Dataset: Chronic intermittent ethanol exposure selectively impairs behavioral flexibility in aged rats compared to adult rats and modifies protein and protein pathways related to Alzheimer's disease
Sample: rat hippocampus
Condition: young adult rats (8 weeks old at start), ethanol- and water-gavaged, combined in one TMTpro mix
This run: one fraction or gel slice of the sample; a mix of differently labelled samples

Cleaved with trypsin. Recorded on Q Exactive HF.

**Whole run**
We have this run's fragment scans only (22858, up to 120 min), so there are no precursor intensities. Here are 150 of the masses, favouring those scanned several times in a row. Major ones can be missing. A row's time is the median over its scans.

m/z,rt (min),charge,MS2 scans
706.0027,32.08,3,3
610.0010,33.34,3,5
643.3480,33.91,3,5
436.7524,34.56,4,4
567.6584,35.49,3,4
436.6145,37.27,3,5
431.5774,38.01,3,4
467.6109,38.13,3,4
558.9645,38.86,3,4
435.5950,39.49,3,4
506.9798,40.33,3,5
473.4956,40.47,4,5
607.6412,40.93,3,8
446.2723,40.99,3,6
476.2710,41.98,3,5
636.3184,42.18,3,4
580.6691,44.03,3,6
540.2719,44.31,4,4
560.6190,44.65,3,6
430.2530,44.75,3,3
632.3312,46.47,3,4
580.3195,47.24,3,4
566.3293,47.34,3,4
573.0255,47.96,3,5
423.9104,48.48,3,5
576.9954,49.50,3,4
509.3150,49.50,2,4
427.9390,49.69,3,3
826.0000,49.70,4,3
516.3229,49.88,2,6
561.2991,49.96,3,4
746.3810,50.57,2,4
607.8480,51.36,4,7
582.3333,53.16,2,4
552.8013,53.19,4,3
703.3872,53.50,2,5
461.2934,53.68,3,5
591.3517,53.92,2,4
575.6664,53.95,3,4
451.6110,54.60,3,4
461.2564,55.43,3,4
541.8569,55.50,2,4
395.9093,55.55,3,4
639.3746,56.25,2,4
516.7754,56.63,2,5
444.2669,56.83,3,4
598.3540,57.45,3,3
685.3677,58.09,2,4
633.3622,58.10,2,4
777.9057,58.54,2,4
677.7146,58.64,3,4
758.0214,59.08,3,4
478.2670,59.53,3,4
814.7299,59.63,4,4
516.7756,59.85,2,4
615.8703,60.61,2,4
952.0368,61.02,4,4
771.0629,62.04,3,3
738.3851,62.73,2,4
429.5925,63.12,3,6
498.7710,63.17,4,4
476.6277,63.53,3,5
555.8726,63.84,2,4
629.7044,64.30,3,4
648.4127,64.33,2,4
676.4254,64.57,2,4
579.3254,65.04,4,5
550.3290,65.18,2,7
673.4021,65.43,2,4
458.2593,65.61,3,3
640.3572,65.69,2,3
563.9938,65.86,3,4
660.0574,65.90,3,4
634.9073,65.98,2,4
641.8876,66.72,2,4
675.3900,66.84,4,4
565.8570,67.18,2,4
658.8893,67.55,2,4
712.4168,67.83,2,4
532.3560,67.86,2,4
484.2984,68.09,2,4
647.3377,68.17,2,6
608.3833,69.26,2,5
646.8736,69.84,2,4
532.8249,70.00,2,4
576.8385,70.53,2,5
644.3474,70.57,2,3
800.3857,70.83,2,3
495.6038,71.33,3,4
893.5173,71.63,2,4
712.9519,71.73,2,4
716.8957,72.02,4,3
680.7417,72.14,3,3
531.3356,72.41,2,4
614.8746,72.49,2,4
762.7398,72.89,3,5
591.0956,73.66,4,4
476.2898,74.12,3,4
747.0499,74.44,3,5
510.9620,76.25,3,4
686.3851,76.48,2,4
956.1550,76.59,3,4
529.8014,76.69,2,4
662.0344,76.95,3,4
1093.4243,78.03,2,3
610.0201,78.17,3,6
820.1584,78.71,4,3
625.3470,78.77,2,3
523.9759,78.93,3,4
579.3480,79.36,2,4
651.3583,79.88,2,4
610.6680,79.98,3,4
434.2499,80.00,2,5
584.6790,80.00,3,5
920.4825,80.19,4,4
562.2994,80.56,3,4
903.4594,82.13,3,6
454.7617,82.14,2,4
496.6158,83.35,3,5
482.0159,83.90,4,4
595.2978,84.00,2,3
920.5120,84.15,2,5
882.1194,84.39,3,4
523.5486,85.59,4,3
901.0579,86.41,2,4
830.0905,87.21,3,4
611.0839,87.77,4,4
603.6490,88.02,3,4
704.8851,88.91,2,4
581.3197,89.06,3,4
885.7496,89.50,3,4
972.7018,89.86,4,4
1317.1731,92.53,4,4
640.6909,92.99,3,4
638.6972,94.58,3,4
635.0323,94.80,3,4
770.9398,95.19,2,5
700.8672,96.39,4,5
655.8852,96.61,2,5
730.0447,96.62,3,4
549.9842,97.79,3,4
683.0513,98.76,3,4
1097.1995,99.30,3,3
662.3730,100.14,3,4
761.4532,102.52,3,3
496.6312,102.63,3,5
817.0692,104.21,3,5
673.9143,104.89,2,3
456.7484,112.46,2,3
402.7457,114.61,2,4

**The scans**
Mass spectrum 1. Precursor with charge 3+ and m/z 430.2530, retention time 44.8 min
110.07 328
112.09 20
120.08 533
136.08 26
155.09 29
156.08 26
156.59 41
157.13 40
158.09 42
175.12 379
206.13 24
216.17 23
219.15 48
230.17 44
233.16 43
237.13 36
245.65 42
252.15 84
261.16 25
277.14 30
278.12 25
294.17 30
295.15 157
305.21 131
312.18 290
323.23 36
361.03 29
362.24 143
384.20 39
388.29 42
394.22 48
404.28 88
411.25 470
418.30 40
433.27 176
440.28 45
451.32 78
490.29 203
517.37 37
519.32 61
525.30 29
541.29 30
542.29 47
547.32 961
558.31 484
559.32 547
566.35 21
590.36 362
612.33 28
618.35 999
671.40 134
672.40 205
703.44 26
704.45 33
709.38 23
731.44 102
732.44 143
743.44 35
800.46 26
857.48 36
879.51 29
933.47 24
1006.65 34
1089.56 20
Identified fragments: 175.12 is y1 +R, 312.18 is y2 +H, 156.59 is y2++, 411.25 is y3 +V, 206.13 is y3++, 558.31 is y4 +F, 671.40 is y5 +L, 362.24 is b1 +[TMTpro]-G, 433.27 is b2 +A, 490.29 is b3 +G, 547.32 is b4 +G, 618.35 is b5 +A, 731.44 is b6 +L, 158.09 is y1-NH3, 294.17 is y2-H2O, 295.15 is y2-NH3, 394.22 is y3-NH3, 541.29 is y4-NH3, 519.32 is a4, 590.36 is a5, 703.44 is a6, 233.16 is int LF-CO, 237.13 is int VH, 261.16 is int LF, 384.20 is int FVH, 110.07 is immonium H, 112.09 is immonium R-NH3, 120.08 is immonium F, 305.21 is cleaved tag
Hits:
* [TMTpro]-GAGGALFVHR	99%

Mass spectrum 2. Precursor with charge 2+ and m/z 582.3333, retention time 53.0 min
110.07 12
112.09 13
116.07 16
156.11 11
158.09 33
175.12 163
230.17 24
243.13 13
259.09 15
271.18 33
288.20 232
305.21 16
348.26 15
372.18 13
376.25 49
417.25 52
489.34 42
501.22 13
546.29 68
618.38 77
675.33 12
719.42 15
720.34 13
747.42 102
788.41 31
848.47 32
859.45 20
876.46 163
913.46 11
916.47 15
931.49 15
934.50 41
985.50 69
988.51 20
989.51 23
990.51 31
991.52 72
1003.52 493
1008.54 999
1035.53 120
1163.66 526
Identified fragments: 175.12 is y1 +R, 288.20 is y2 +I, 417.25 is y3 +E, 546.29 is y4 +E, 675.33 is y5 +E, 788.41 is y6 +L, 376.25 is b1 +[TMTpro]-A, 489.34 is b2 +L, 618.38 is b3 +E, 747.42 is b4 +E, 876.46 is b5 +E, 158.09 is y1-NH3, 271.18 is y2-NH3, 348.26 is a1, 719.42 is a4, 848.47 is a5, 1163.66 is parent, 372.18 is int LEE, 501.22 is int LEEE, 112.09 is immonium R-NH3, 305.21 is cleaved tag
Hits:
* [TMTpro]-ALEEEIR	99%

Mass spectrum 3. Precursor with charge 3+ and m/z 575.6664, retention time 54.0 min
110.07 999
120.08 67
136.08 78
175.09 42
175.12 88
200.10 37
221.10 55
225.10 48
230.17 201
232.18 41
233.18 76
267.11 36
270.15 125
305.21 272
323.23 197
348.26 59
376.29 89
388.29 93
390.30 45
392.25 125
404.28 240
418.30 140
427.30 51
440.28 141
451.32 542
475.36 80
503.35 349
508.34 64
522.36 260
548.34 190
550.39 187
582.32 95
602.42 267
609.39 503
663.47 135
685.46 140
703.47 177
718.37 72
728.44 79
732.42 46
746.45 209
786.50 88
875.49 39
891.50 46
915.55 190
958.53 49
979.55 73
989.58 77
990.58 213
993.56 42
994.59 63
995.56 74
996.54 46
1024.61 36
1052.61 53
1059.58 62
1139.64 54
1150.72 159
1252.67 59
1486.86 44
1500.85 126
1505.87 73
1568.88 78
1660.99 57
Identified fragments: 451.32 is y1 +K[TMTpro], 522.36 is y2 +A, 609.39 is y3 +S, 746.45 is y4 +H, 875.49 is y5 +E, 404.28 is b1 +[TMTpro]-V, 503.35 is b2 +V, 602.42 is b3 +V, 703.47 is b4 +T, 979.55 is b6 +M[Oxidation]E, 728.44 is y4-H2O, 958.53 is y6-CH4SO, 1059.58 is y7-CH4SO, 685.46 is b4-H2O, 786.50 is b5-CH4SO, 915.55 is b6-CH4SO, 1052.61 is b7-CH4SO, 1139.64 is b8-CH4SO, 376.29 is a1, 475.36 is a2, 225.10 is int HS, 267.11 is int EH, 110.07 is immonium H, 305.21 is cleaved tag
Hits:
* [TMTpro]-VVVTM[Oxidation]EHSAK[TMTpro]	99%

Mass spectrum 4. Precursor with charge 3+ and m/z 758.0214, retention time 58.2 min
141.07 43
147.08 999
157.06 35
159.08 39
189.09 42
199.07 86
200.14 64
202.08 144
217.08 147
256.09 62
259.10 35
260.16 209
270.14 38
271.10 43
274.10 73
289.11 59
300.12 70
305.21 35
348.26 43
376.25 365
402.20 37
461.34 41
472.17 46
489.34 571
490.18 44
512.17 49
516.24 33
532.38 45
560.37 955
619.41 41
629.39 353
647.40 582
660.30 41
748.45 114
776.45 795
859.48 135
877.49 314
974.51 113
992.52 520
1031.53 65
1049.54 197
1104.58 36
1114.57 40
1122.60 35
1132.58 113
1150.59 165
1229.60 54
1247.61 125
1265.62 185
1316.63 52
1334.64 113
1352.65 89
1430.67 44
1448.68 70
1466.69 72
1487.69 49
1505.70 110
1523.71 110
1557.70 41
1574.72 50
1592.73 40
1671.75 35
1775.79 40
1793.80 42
Identified fragments: 147.08 is y1 +Q, 260.16 is y2 +I, 376.25 is b1 +[TMTpro]-A, 489.34 is b2 +L, 560.37 is b3 +A, 647.40 is b4 +S, 776.45 is b5 +E, 877.49 is b6 +T, 992.52 is b7 +N[Deamidated], 1049.54 is b8 +G, 1150.59 is b9 +T, 1265.62 is b10 +D, 1352.65 is b11 +S, 1466.69 is b12 +N, 1523.71 is b13 +G, 629.39 is b4-H2O, 859.48 is b6-H2O, 974.51 is b7-H2O, 1031.53 is b8-H2O, 1132.58 is b9-H2O, 1247.61 is b10-H2O, 1334.64 is b11-H2O, 1448.68 is b12-H2O, 1505.70 is b13-H2O, 1592.73 is b14-H2O, 1793.80 is b16-H2O, 348.26 is a1, 461.34 is a2, 532.38 is a3, 619.41 is a4, 748.45 is a5, 1122.60 is a9, 141.07 is int AS-H2O, 159.08 is int AS, 189.09 is int SE-CO, 199.07 is int SE-H2O, 202.08 is int SN, 217.08 is int SE, 256.09 is int TN[Deamidated]G-H2O, 259.10 is int SNG, 271.10 is int SNS-H2O, 274.10 is int TN[Deamidated]G, 289.11 is int SNS, 402.20 is int SSNI, 305.21 is cleaved tag
Hits:
* [TMTpro]-ALASETN[Deamidated]GTDSNGSNSSNIQ	99%

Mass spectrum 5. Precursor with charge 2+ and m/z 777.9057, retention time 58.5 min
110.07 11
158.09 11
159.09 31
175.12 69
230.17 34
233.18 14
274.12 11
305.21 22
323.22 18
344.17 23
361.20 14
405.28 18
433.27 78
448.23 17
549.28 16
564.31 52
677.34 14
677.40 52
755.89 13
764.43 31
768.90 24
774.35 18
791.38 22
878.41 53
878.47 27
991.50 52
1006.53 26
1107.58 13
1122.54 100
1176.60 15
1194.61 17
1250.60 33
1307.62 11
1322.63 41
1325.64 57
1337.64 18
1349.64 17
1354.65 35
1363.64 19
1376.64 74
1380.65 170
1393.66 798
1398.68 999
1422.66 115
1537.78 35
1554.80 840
Identified fragments: 175.12 is y1 +R, 361.20 is y2 +W, 448.23 is y3 +S, 549.28 is y4 +T, 677.34 is y5 +Q, 791.38 is y6 +N, 878.41 is y7 +S, 991.50 is y8 +L, 1122.54 is y9 +M, 433.27 is b1 +[TMTpro]-Q, 564.31 is b2 +M, 677.40 is b3 +L, 764.43 is b4 +S, 878.47 is b5 +N, 1006.53 is b6 +Q, 1107.58 is b7 +T, 1194.61 is b8 +S, 158.09 is y1-NH3, 344.17 is y2-NH3, 774.35 is y6-NH3, 1176.60 is b8-H2O, 405.28 is a1, 768.90 is parent-H2O++, 1554.80 is parent, 159.09 is immonium W, 305.21 is cleaved tag
Hits:
* [TMTpro]-QMLSNQTSWR	99%

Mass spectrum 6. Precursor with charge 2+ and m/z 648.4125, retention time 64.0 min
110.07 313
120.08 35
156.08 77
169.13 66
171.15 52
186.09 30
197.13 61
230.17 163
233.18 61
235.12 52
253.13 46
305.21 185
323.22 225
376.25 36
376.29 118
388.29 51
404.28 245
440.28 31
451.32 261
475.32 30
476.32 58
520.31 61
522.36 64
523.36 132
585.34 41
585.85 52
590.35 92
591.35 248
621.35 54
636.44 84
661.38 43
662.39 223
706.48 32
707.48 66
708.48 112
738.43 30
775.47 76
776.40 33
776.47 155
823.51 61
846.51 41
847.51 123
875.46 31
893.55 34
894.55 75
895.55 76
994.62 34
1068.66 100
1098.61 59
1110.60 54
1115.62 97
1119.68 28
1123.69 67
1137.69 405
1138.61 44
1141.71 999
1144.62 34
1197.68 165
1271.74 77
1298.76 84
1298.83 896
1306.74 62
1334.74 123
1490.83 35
Identified fragments: 451.32 is y1 +K[TMTpro], 522.36 is y2 +A, 706.48 is y4 +AL, 404.28 is b1 +[TMTpro]-V, 475.32 is b2 +A, 590.35 is b3 +D, 661.38 is b4 +A, 376.29 is a1, 305.21 is cleaved tag
Hits:
* [TMTpro]-VADALAK[TMTpro]	90%

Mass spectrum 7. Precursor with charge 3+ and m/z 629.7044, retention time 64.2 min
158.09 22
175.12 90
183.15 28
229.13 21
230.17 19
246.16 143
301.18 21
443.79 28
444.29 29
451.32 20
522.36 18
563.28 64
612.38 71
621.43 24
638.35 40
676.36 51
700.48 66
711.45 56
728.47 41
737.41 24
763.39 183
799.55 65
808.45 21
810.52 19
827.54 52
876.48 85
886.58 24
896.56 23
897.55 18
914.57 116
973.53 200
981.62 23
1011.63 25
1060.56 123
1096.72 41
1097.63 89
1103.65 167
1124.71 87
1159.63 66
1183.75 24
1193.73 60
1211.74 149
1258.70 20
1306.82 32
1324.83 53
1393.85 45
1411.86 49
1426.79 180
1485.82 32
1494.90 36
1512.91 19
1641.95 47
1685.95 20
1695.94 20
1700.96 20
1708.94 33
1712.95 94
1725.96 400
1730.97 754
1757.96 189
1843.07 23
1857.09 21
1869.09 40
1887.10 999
Identified fragments: 175.12 is y1 +R, 246.16 is y2 +A, 563.28 is y5 +STE, 676.36 is y6 +L, 763.39 is y7 +S, 876.48 is y8 +L, 973.53 is y9 +P, 1060.56 is y10 +S, 1159.63 is y11 +V, 1258.70 is y12 +V, 1426.79 is y14 +PA, 728.47 is b4, 827.54 is b5 +V, 914.57 is b6 +S, 1011.63 is b7 +P, 1124.71 is b8 +L, 1211.74 is b9 +S, 1324.83 is b10 +L, 1411.86 is b11 +S, 1512.91 is b12 +T, 1641.95 is b13 +E, 158.09 is y1-NH3, 229.13 is y2-NH3, 612.38 is b3-NH3, 711.45 is b4-NH3, 810.52 is b5-NH3, 896.56 is b6-H2O, 897.55 is b6-NH3, 1193.73 is b9-H2O, 1306.82 is b10-H2O, 1393.85 is b11-H2O, 1494.90 is b12-H2O, 1695.94 is b14-NH3, 700.48 is a4, 799.55 is a5, 886.58 is a6, 1096.72 is a8, 1183.75 is a9, 1887.10 is parent
Hits:
* [TMTpro]-RPAVVSPLSLSTEAR	99%

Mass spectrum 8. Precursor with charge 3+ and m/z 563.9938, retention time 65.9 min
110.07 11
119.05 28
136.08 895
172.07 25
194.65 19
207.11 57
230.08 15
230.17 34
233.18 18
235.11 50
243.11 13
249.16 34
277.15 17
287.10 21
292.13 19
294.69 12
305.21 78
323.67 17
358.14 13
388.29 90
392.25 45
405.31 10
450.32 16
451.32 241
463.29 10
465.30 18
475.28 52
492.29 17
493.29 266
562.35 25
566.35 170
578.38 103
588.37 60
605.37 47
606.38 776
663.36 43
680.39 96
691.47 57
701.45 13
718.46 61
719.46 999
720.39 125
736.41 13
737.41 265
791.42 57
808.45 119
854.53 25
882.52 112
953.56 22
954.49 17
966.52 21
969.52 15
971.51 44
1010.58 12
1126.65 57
Identified fragments: 451.32 is y1 +K[TMTpro], 566.35 is y2 +D, 680.39 is y3 +N, 737.41 is y4 +G, 808.45 is y5 +A, 971.51 is y6 +Y, 392.25 is b1 +[TMTpro]-S, 493.29 is b2 +T, 606.38 is b3 +I, 719.46 is b4 +L, 882.52 is b5 +Y, 953.56 is b6 +A, 1010.58 is b7 +G, 663.36 is y3-NH3, 720.39 is y4-NH3, 791.42 is y5-NH3, 954.49 is y6-NH3, 475.28 is b2-H2O, 588.37 is b3-H2O, 701.45 is b4-H2O, 465.30 is a2, 578.38 is a3, 691.47 is a4, 854.53 is a5, 172.07 is int GN, 207.11 is int YA-CO, 230.08 is int ND, 235.11 is int YA, 243.11 is int AGN, 249.16 is int LY-CO, 277.15 is int LY, 287.10 is int GND, 292.13 is int YAG, 358.14 is int AGND, 136.08 is immonium Y, 305.21 is cleaved tag
Hits:
* [TMTpro]-STILYAGNDK[TMTpro]	99%

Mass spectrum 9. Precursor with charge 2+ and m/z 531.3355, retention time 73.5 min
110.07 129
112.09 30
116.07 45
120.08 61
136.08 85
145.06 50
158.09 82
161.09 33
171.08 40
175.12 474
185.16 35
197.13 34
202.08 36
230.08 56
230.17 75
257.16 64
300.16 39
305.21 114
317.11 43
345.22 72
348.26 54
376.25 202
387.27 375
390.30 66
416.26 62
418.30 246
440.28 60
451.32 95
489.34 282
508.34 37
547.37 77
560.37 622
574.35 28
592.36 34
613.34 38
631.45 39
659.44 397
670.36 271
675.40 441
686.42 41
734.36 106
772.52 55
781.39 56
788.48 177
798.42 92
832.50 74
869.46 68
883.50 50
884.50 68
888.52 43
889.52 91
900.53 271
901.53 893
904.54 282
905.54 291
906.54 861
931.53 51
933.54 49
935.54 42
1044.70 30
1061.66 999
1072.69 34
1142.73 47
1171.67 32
Identified fragments: 175.12 is y1 +R, 387.27 is y3 +LV, 686.42 is y6 +LAD, 376.25 is b1 +[TMTpro]-A, 489.34 is b2 +L, 560.37 is b3 +A, 675.40 is b4 +D, 788.48 is b5 +L, 158.09 is y1-NH3, 257.16 is y2-NH3, 348.26 is a1, 1061.66 is parent, 300.16 is int LAD, 112.09 is immonium R-NH3, 305.21 is cleaved tag
Hits:
* [TMTpro]-ALADLVR	98%

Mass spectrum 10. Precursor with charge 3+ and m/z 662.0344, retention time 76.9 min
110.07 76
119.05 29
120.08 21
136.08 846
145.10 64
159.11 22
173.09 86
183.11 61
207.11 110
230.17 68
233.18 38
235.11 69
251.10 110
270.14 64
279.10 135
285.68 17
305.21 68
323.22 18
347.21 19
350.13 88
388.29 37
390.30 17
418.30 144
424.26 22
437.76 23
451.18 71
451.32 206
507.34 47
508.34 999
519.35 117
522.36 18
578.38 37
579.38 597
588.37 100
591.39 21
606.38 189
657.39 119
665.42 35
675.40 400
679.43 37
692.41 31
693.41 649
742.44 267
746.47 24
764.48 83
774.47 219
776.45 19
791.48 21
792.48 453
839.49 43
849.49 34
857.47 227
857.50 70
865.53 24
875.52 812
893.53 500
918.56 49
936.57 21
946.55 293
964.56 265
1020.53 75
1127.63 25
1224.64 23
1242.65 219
Identified fragments: 451.32 is y1 +K[TMTpro], 508.34 is y2 +G, 579.38 is y3 +A, 742.44 is y4 +Y, 857.47 is y5 +D, 1020.53 is y6 +Y, 418.30 is b1 +[TMTpro]-L, 519.35 is b2 +T, 606.38 is b3 +S, 693.41 is b4 +S, 792.48 is b5 +V, 893.53 is b6 +T, 964.56 is b7 +A, 1127.63 is b8 +Y, 1242.65 is b9 +D, 588.37 is b3-H2O, 675.40 is b4-H2O, 774.47 is b5-H2O, 875.52 is b6-H2O, 946.55 is b7-H2O, 1224.64 is b9-H2O, 390.30 is a1, 578.38 is a3, 665.42 is a4, 764.48 is a5, 865.53 is a6, 936.57 is a7, 145.10 is int TA-CO, 173.09 is int TA, 207.11 is int AY-CO, 235.11 is int AY, 251.10 is int YD-CO, 279.10 is int YD, 350.13 is int AYD, 451.18 is int TAYD, 136.08 is immonium Y, 305.21 is cleaved tag
Hits:
* [TMTpro]-LTSSVTAYDYAGK[TMTpro]	99%

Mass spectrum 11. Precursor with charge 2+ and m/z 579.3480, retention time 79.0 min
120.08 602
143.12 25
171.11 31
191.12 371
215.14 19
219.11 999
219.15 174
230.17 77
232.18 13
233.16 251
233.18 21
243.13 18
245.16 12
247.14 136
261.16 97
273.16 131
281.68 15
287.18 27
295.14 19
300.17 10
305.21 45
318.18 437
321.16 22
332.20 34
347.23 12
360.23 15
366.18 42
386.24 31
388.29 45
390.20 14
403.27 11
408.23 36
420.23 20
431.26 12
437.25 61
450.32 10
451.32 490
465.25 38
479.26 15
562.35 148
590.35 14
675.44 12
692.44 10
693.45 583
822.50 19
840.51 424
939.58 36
Identified fragments: 451.32 is y1 +K[TMTpro], 693.45 is y3 +IE, 840.51 is y4 +F, 939.58 is y5 +V, 219.11 is b2 +FA, 318.18 is b3 +V, 465.25 is b4 +F, 562.35 is y2-H2O, 675.44 is y3-H2O, 822.50 is y4-H2O, 300.17 is b3-H2O, 191.12 is a2, 437.25 is a4, 143.12 is int AV-CO, 171.11 is int AV, 215.14 is int IE-CO, 219.15 is int VF-CO, 233.16 is int FI-CO, 243.13 is int IE, 247.14 is int VF, 261.16 is int FI, 360.23 is int VFI, 390.20 is int FIE, 431.26 is int AVFI, 120.08 is immonium F, 305.21 is cleaved tag
Hits:
* FAVFIEK[TMTpro]	90%

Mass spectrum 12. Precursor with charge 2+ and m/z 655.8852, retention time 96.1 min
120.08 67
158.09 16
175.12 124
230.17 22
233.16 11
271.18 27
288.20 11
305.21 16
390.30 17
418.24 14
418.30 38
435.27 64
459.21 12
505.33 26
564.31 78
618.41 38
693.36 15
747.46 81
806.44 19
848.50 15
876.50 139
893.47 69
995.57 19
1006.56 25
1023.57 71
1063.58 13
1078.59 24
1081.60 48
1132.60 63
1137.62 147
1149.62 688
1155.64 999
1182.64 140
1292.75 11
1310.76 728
Identified fragments: 175.12 is y1 +R, 288.20 is y2 +I, 435.27 is y3 +F, 564.31 is y4 +E, 693.36 is y5 +E, 806.44 is y6 +L, 893.47 is y7 +S, 418.30 is b1 +[TMTpro]-L, 505.33 is b2 +S, 618.41 is b3 +L, 747.46 is b4 +E, 876.50 is b5 +E, 1023.57 is b6 +F, 158.09 is y1-NH3, 271.18 is y2-NH3, 418.24 is y3-NH3, 390.30 is a1, 848.50 is a5, 995.57 is a6, 1310.76 is parent, 459.21 is int SLEE, 120.08 is immonium F, 305.21 is cleaved tag
Hits:
* [TMTpro]-LSLEEFIR	99%

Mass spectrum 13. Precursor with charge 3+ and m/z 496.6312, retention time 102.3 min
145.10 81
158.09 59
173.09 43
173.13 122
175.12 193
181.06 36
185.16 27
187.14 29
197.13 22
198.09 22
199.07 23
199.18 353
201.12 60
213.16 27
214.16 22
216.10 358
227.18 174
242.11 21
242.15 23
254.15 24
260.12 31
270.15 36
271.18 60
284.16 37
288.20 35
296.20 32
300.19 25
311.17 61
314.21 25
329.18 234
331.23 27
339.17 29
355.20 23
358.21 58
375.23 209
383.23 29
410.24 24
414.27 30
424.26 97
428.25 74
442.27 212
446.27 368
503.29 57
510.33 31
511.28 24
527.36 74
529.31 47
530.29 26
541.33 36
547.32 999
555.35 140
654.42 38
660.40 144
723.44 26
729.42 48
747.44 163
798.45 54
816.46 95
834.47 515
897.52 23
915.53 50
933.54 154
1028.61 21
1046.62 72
Identified fragments: 175.12 is y1 +R, 288.20 is y2 +L, 375.23 is y3 +S, 446.27 is y4 +A, 547.32 is y5 +T, 660.40 is y6 +I, 747.44 is y7 +S, 834.47 is y8 +S, 933.54 is y9 +V, 1046.62 is y10 +I, 227.18 is b2 +LI, 314.21 is b3 +S, 442.27 is b4 +Q, 555.35 is b5 +I, 654.42 is b6 +V, 158.09 is y1-NH3, 271.18 is y2-NH3, 358.21 is y3-NH3, 529.31 is y5-H2O, 530.29 is y5-NH3, 729.42 is y7-H2O, 816.46 is y8-H2O, 915.53 is y9-H2O, 1028.61 is y10-H2O, 296.20 is b3-H2O, 424.26 is b4-H2O, 723.44 is b7-H2O, 199.18 is a2, 414.27 is a4, 527.36 is a5, 145.10 is int TA-CO, 173.09 is int TA, 173.13 is int IS-CO, 185.16 is int IV-CO, 198.09 is int SQ-H2O, 201.12 is int IS, 213.16 is int IV, 214.16 is int QI-CO, 216.10 is int SQ, 242.11 is int TAS-H2O, 242.15 is int QI, 260.12 is int TAS, 311.17 is int ISQ-H2O, 329.18 is int ISQ
Hits:
* LISQIVSSITASLR	99%

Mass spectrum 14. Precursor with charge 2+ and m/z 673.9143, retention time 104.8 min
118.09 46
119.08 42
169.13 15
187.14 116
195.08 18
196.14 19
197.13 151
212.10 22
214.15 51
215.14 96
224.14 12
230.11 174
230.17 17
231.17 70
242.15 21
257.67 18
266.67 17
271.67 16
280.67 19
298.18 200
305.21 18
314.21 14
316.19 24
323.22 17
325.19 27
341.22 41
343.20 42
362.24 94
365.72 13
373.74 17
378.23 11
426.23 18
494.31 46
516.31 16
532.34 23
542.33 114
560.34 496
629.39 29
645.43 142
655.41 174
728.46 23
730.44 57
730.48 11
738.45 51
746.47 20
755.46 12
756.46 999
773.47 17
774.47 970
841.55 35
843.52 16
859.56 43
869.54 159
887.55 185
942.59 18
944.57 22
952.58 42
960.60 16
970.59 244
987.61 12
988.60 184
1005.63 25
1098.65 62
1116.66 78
Identified fragments: 118.09 is y1 +V, 231.17 is y2 +I, 362.24 is b1 +[TMTpro]-G, 560.34 is b3 +PT, 774.47 is b5 +IT, 887.55 is b6 +L, 988.60 is b7 +T, 1116.66 is b8 +Q, 341.22 is y3-H2O, 542.33 is b3-H2O, 655.41 is b4-H2O, 756.46 is b5-H2O, 869.54 is b6-H2O, 970.59 is b7-H2O, 1098.65 is b8-H2O, 532.34 is a3, 746.47 is a5, 859.56 is a6, 960.60 is a7, 187.14 is int TI-CO, 197.13 is int TI-H2O, 212.10 is int TQ-H2O, 214.15 is int QI-CO, 215.14 is int TI, 230.11 is int TQ, 242.15 is int QI, 298.18 is int TIT-H2O, 316.19 is int TIT, 325.19 is int LTQ-H2O, 343.20 is int LTQ, 305.21 is cleaved tag
Hits:
* [TMTpro]-GPTITLTQIV	99%

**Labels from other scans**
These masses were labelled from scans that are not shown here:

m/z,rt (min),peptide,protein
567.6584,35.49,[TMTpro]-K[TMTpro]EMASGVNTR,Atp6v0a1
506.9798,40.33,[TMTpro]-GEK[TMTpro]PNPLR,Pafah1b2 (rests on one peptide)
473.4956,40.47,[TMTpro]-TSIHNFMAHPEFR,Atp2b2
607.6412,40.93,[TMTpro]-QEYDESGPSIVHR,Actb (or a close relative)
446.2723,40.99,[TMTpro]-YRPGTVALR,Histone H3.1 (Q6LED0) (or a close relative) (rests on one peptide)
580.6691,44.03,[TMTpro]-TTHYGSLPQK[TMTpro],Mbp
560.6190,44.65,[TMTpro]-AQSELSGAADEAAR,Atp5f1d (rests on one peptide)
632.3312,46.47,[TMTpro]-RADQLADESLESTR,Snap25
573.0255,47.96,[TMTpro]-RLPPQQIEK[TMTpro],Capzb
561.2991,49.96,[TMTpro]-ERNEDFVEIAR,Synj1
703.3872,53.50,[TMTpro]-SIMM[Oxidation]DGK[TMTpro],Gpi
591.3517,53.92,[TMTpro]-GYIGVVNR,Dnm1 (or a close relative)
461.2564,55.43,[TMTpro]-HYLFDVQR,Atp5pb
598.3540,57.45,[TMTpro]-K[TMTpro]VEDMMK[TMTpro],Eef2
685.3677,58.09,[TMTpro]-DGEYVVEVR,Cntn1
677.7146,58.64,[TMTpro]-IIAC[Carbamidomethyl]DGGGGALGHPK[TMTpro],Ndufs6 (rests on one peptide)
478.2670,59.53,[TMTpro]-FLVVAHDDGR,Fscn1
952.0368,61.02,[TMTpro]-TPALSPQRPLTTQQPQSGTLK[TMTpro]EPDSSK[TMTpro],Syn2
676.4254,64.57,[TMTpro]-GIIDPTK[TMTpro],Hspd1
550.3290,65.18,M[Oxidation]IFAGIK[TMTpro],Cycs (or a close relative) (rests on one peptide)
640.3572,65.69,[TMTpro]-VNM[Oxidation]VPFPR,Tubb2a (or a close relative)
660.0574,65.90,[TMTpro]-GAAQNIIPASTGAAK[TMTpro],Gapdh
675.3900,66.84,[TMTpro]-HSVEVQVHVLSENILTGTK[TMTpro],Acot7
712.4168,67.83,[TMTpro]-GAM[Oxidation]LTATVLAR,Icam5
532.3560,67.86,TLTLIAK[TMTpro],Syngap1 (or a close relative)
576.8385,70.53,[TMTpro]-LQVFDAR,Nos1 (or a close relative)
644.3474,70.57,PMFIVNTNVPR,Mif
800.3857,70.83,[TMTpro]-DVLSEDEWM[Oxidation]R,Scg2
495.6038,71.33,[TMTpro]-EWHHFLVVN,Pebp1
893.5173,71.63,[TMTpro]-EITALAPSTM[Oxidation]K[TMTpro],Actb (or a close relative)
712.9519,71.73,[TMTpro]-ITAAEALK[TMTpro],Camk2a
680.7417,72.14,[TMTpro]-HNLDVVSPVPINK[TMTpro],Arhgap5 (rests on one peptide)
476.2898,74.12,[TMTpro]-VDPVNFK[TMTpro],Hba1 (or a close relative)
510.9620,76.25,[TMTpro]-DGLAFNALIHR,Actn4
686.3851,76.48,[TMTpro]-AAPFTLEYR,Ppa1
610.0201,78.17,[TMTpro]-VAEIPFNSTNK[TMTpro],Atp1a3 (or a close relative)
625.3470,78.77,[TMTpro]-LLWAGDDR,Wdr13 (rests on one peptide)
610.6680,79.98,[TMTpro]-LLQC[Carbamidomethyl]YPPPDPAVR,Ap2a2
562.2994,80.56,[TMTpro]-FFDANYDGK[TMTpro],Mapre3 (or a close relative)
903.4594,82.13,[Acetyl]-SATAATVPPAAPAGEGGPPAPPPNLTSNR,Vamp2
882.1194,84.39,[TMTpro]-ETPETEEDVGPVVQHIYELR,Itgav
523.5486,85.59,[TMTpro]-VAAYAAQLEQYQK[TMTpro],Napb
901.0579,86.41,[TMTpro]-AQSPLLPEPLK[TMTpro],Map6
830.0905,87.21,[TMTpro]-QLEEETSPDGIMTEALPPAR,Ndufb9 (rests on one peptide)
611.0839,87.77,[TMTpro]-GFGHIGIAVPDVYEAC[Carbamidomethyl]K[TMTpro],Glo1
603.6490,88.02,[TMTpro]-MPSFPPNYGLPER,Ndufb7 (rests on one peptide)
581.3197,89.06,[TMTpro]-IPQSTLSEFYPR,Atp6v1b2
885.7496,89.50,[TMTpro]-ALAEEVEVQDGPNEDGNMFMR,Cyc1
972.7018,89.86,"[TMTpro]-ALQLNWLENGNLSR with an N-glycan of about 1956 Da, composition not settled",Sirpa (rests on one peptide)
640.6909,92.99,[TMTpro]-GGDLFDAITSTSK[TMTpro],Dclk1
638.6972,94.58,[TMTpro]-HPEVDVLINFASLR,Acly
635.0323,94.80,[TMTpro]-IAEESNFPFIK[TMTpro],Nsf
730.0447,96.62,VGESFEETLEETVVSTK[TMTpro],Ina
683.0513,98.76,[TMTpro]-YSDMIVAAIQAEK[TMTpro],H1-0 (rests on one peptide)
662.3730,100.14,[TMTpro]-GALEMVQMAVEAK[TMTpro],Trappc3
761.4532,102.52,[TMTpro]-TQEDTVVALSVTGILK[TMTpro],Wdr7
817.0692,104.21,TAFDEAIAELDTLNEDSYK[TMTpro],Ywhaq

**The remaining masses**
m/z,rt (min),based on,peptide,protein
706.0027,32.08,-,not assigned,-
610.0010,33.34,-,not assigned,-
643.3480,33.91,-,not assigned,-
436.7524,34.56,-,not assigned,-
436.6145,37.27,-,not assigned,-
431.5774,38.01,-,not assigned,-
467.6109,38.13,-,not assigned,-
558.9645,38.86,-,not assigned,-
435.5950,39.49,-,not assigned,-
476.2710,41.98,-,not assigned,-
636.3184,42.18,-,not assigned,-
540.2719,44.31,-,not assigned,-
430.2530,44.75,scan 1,[TMTpro]-GAGGALFVHR,Ndufv2
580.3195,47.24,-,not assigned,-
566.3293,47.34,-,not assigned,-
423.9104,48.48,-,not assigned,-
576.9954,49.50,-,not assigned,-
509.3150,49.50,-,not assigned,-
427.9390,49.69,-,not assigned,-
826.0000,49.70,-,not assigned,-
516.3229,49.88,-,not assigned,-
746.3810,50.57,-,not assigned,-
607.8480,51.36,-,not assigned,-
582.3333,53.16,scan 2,[TMTpro]-ALEEEIR,Sptbn2
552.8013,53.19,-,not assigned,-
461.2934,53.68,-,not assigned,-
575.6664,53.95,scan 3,[TMTpro]-VVVTM[Oxidation]EHSAK[TMTpro],Oxct1
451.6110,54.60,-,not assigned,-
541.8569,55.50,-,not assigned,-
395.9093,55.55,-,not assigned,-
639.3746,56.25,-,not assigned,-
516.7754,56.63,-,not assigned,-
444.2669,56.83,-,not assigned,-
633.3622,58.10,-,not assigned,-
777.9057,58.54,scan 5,[TMTpro]-QMLSNQTSWR,Bnip1
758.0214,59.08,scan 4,[TMTpro]-ALASETN[Deamidated]GTDSNGSNSSNIQ,Ppp3ca
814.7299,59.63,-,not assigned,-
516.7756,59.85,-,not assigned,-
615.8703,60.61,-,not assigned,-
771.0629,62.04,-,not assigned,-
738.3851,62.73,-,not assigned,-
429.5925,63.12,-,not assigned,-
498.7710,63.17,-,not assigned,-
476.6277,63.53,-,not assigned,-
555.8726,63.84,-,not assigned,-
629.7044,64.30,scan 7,[TMTpro]-RPAVVSPLSLSTEAR,Crtc1
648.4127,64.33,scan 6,[TMTpro]-VADALAK[TMTpro],Hba1 (or a close relative)
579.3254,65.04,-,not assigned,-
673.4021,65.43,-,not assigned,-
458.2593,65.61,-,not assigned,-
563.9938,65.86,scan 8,[TMTpro]-STILYAGNDK[TMTpro],Ntm (or a close relative)
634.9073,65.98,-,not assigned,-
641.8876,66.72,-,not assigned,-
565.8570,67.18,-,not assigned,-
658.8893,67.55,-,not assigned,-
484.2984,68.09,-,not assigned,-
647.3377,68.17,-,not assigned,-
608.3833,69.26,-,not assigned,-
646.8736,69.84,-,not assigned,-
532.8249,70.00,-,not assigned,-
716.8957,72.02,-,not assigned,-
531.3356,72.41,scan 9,[TMTpro]-ALADLVR,Ccdc177
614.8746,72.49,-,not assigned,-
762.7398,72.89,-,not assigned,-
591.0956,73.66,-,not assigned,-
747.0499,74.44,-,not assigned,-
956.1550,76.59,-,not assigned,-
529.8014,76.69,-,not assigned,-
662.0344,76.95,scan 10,[TMTpro]-LTSSVTAYDYAGK[TMTpro],"Cytochrome c oxidase subunit 7A2-like, mitochondrial (A6H9M3)"
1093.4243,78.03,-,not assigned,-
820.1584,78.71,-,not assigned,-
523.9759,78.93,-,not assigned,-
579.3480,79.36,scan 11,FAVFIEK[TMTpro],Ina
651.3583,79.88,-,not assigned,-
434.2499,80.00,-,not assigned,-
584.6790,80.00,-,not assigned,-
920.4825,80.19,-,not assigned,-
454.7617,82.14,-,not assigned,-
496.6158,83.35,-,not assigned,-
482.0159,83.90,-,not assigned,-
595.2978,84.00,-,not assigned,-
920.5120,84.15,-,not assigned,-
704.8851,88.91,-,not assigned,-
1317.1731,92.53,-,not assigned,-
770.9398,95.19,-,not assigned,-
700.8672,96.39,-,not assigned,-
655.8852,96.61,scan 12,[TMTpro]-LSLEEFIR,Hpca (or a close relative)
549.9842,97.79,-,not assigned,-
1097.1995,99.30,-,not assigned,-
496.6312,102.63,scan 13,LISQIVSSITASLR,Tuba1b (or a close relative)
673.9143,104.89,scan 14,[TMTpro]-GPTITLTQIV,Atp6ap1
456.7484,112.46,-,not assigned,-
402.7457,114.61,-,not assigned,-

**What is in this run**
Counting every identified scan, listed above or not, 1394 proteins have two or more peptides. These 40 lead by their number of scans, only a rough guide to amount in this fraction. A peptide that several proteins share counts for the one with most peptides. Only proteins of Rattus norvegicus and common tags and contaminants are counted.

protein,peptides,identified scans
"Tubulin alpha-1A chain (Tuba1a, P68370) (or a close relative)",27,97
"Actin, cytoplasmic 1 (Actb, P60711)",12,95
"Glyceraldehyde-3-phosphate dehydrogenase (Gapdh, P04797)",19,55
"Creatine kinase B-type (Ckb, P07335)",14,55
"Tubulin beta-2A chain (Tubb2a, P85108)",22,51
"Sodium/potassium-transporting ATPase subunit alpha-3 (Atp1a3, P06687)",23,46
"Cytoplasmic dynein 1 heavy chain 1 (Dync1h1, P38650)",29,38
"Excitatory amino acid transporter 2 (Slc1a2, P31596)",8,38
"Heat shock cognate 71 kDa protein (Hspa8, P63018)",14,36
"Spectrin alpha chain, non-erythrocytic 1 (Sptan1, P16086)",28,33
"2',3'-cyclic-nucleotide 3'-phosphodiesterase (Cnp, P13233)",14,33
"Myelin basic protein (Mbp, P02688)",12,30
"14-3-3 protein zeta/delta (Ywhaz, P63102)",10,29
"Ankyrin 2 (Ank2, A0A0G2KAS9)",21,28
"Clathrin heavy chain 1 (Cltc, P11442)",20,28
"Spectrin beta chain (Sptbn1, A6JQC5)",19,28
"Microtubule-associated protein 1A (Map1a, P34926)",21,27
"Protein bassoon (Bsn, O88778)",21,26
"ADP/ATP translocase 1 (Slc25a4, Q05962)",13,26
"14-3-3 protein epsilon (Ywhae, P62260)",8,26
"Spectrin beta chain, non-erythrocytic 2 (Sptbn2, Q9QWN8)",16,24
"Elongation factor 2 (Eef2, P05197)",15,24
"Gamma-enolase (Eno2, P07323)",8,24
"Plectin (Plec, P30427)",20,23
"AP-2 complex subunit alpha-2 (Ap2a2, P18484)",16,23
"Vesicle-fusing ATPase (Nsf, Q9QUL6)",14,23
"Dynamin-1 (Dnm1, P21575)",13,23
"Alpha-enolase (Eno1, P04764)",8,23
"Glucose-6-phosphate isomerase (Gpi, Q6P6V0)",7,23
"Alpha-synuclein (Snca, P37377)",5,23
"Calcium/calmodulin-dependent protein kinase type II subunit alpha (Camk2a, P11275)",10,22
"Cofilin-1 (Cfl1, P45592)",6,22
"Microtubule-associated protein 1B (Map1b, P15205)",14,21
"V-type proton ATPase catalytic subunit A (Atp6v1a, A0A1W2Q641)",13,21
"Heat shock 70 kDa protein 4 (Hspa4, O88600)",12,21
"Microtubule-actin cross-linking factor 1 (Macf1, D3ZHV2)",16,20
"Rab GDP dissociation inhibitor alpha (Gdi1, P50398)",14,20
"Synapsin-2 (Syn2, Q63537)",10,20
"V-type proton ATPase subunit B, brain isoform (Atp6v1b2, P62815)",9,20
"Hemoglobin subunit alpha-1/2 (Hba1, P01946)",9,20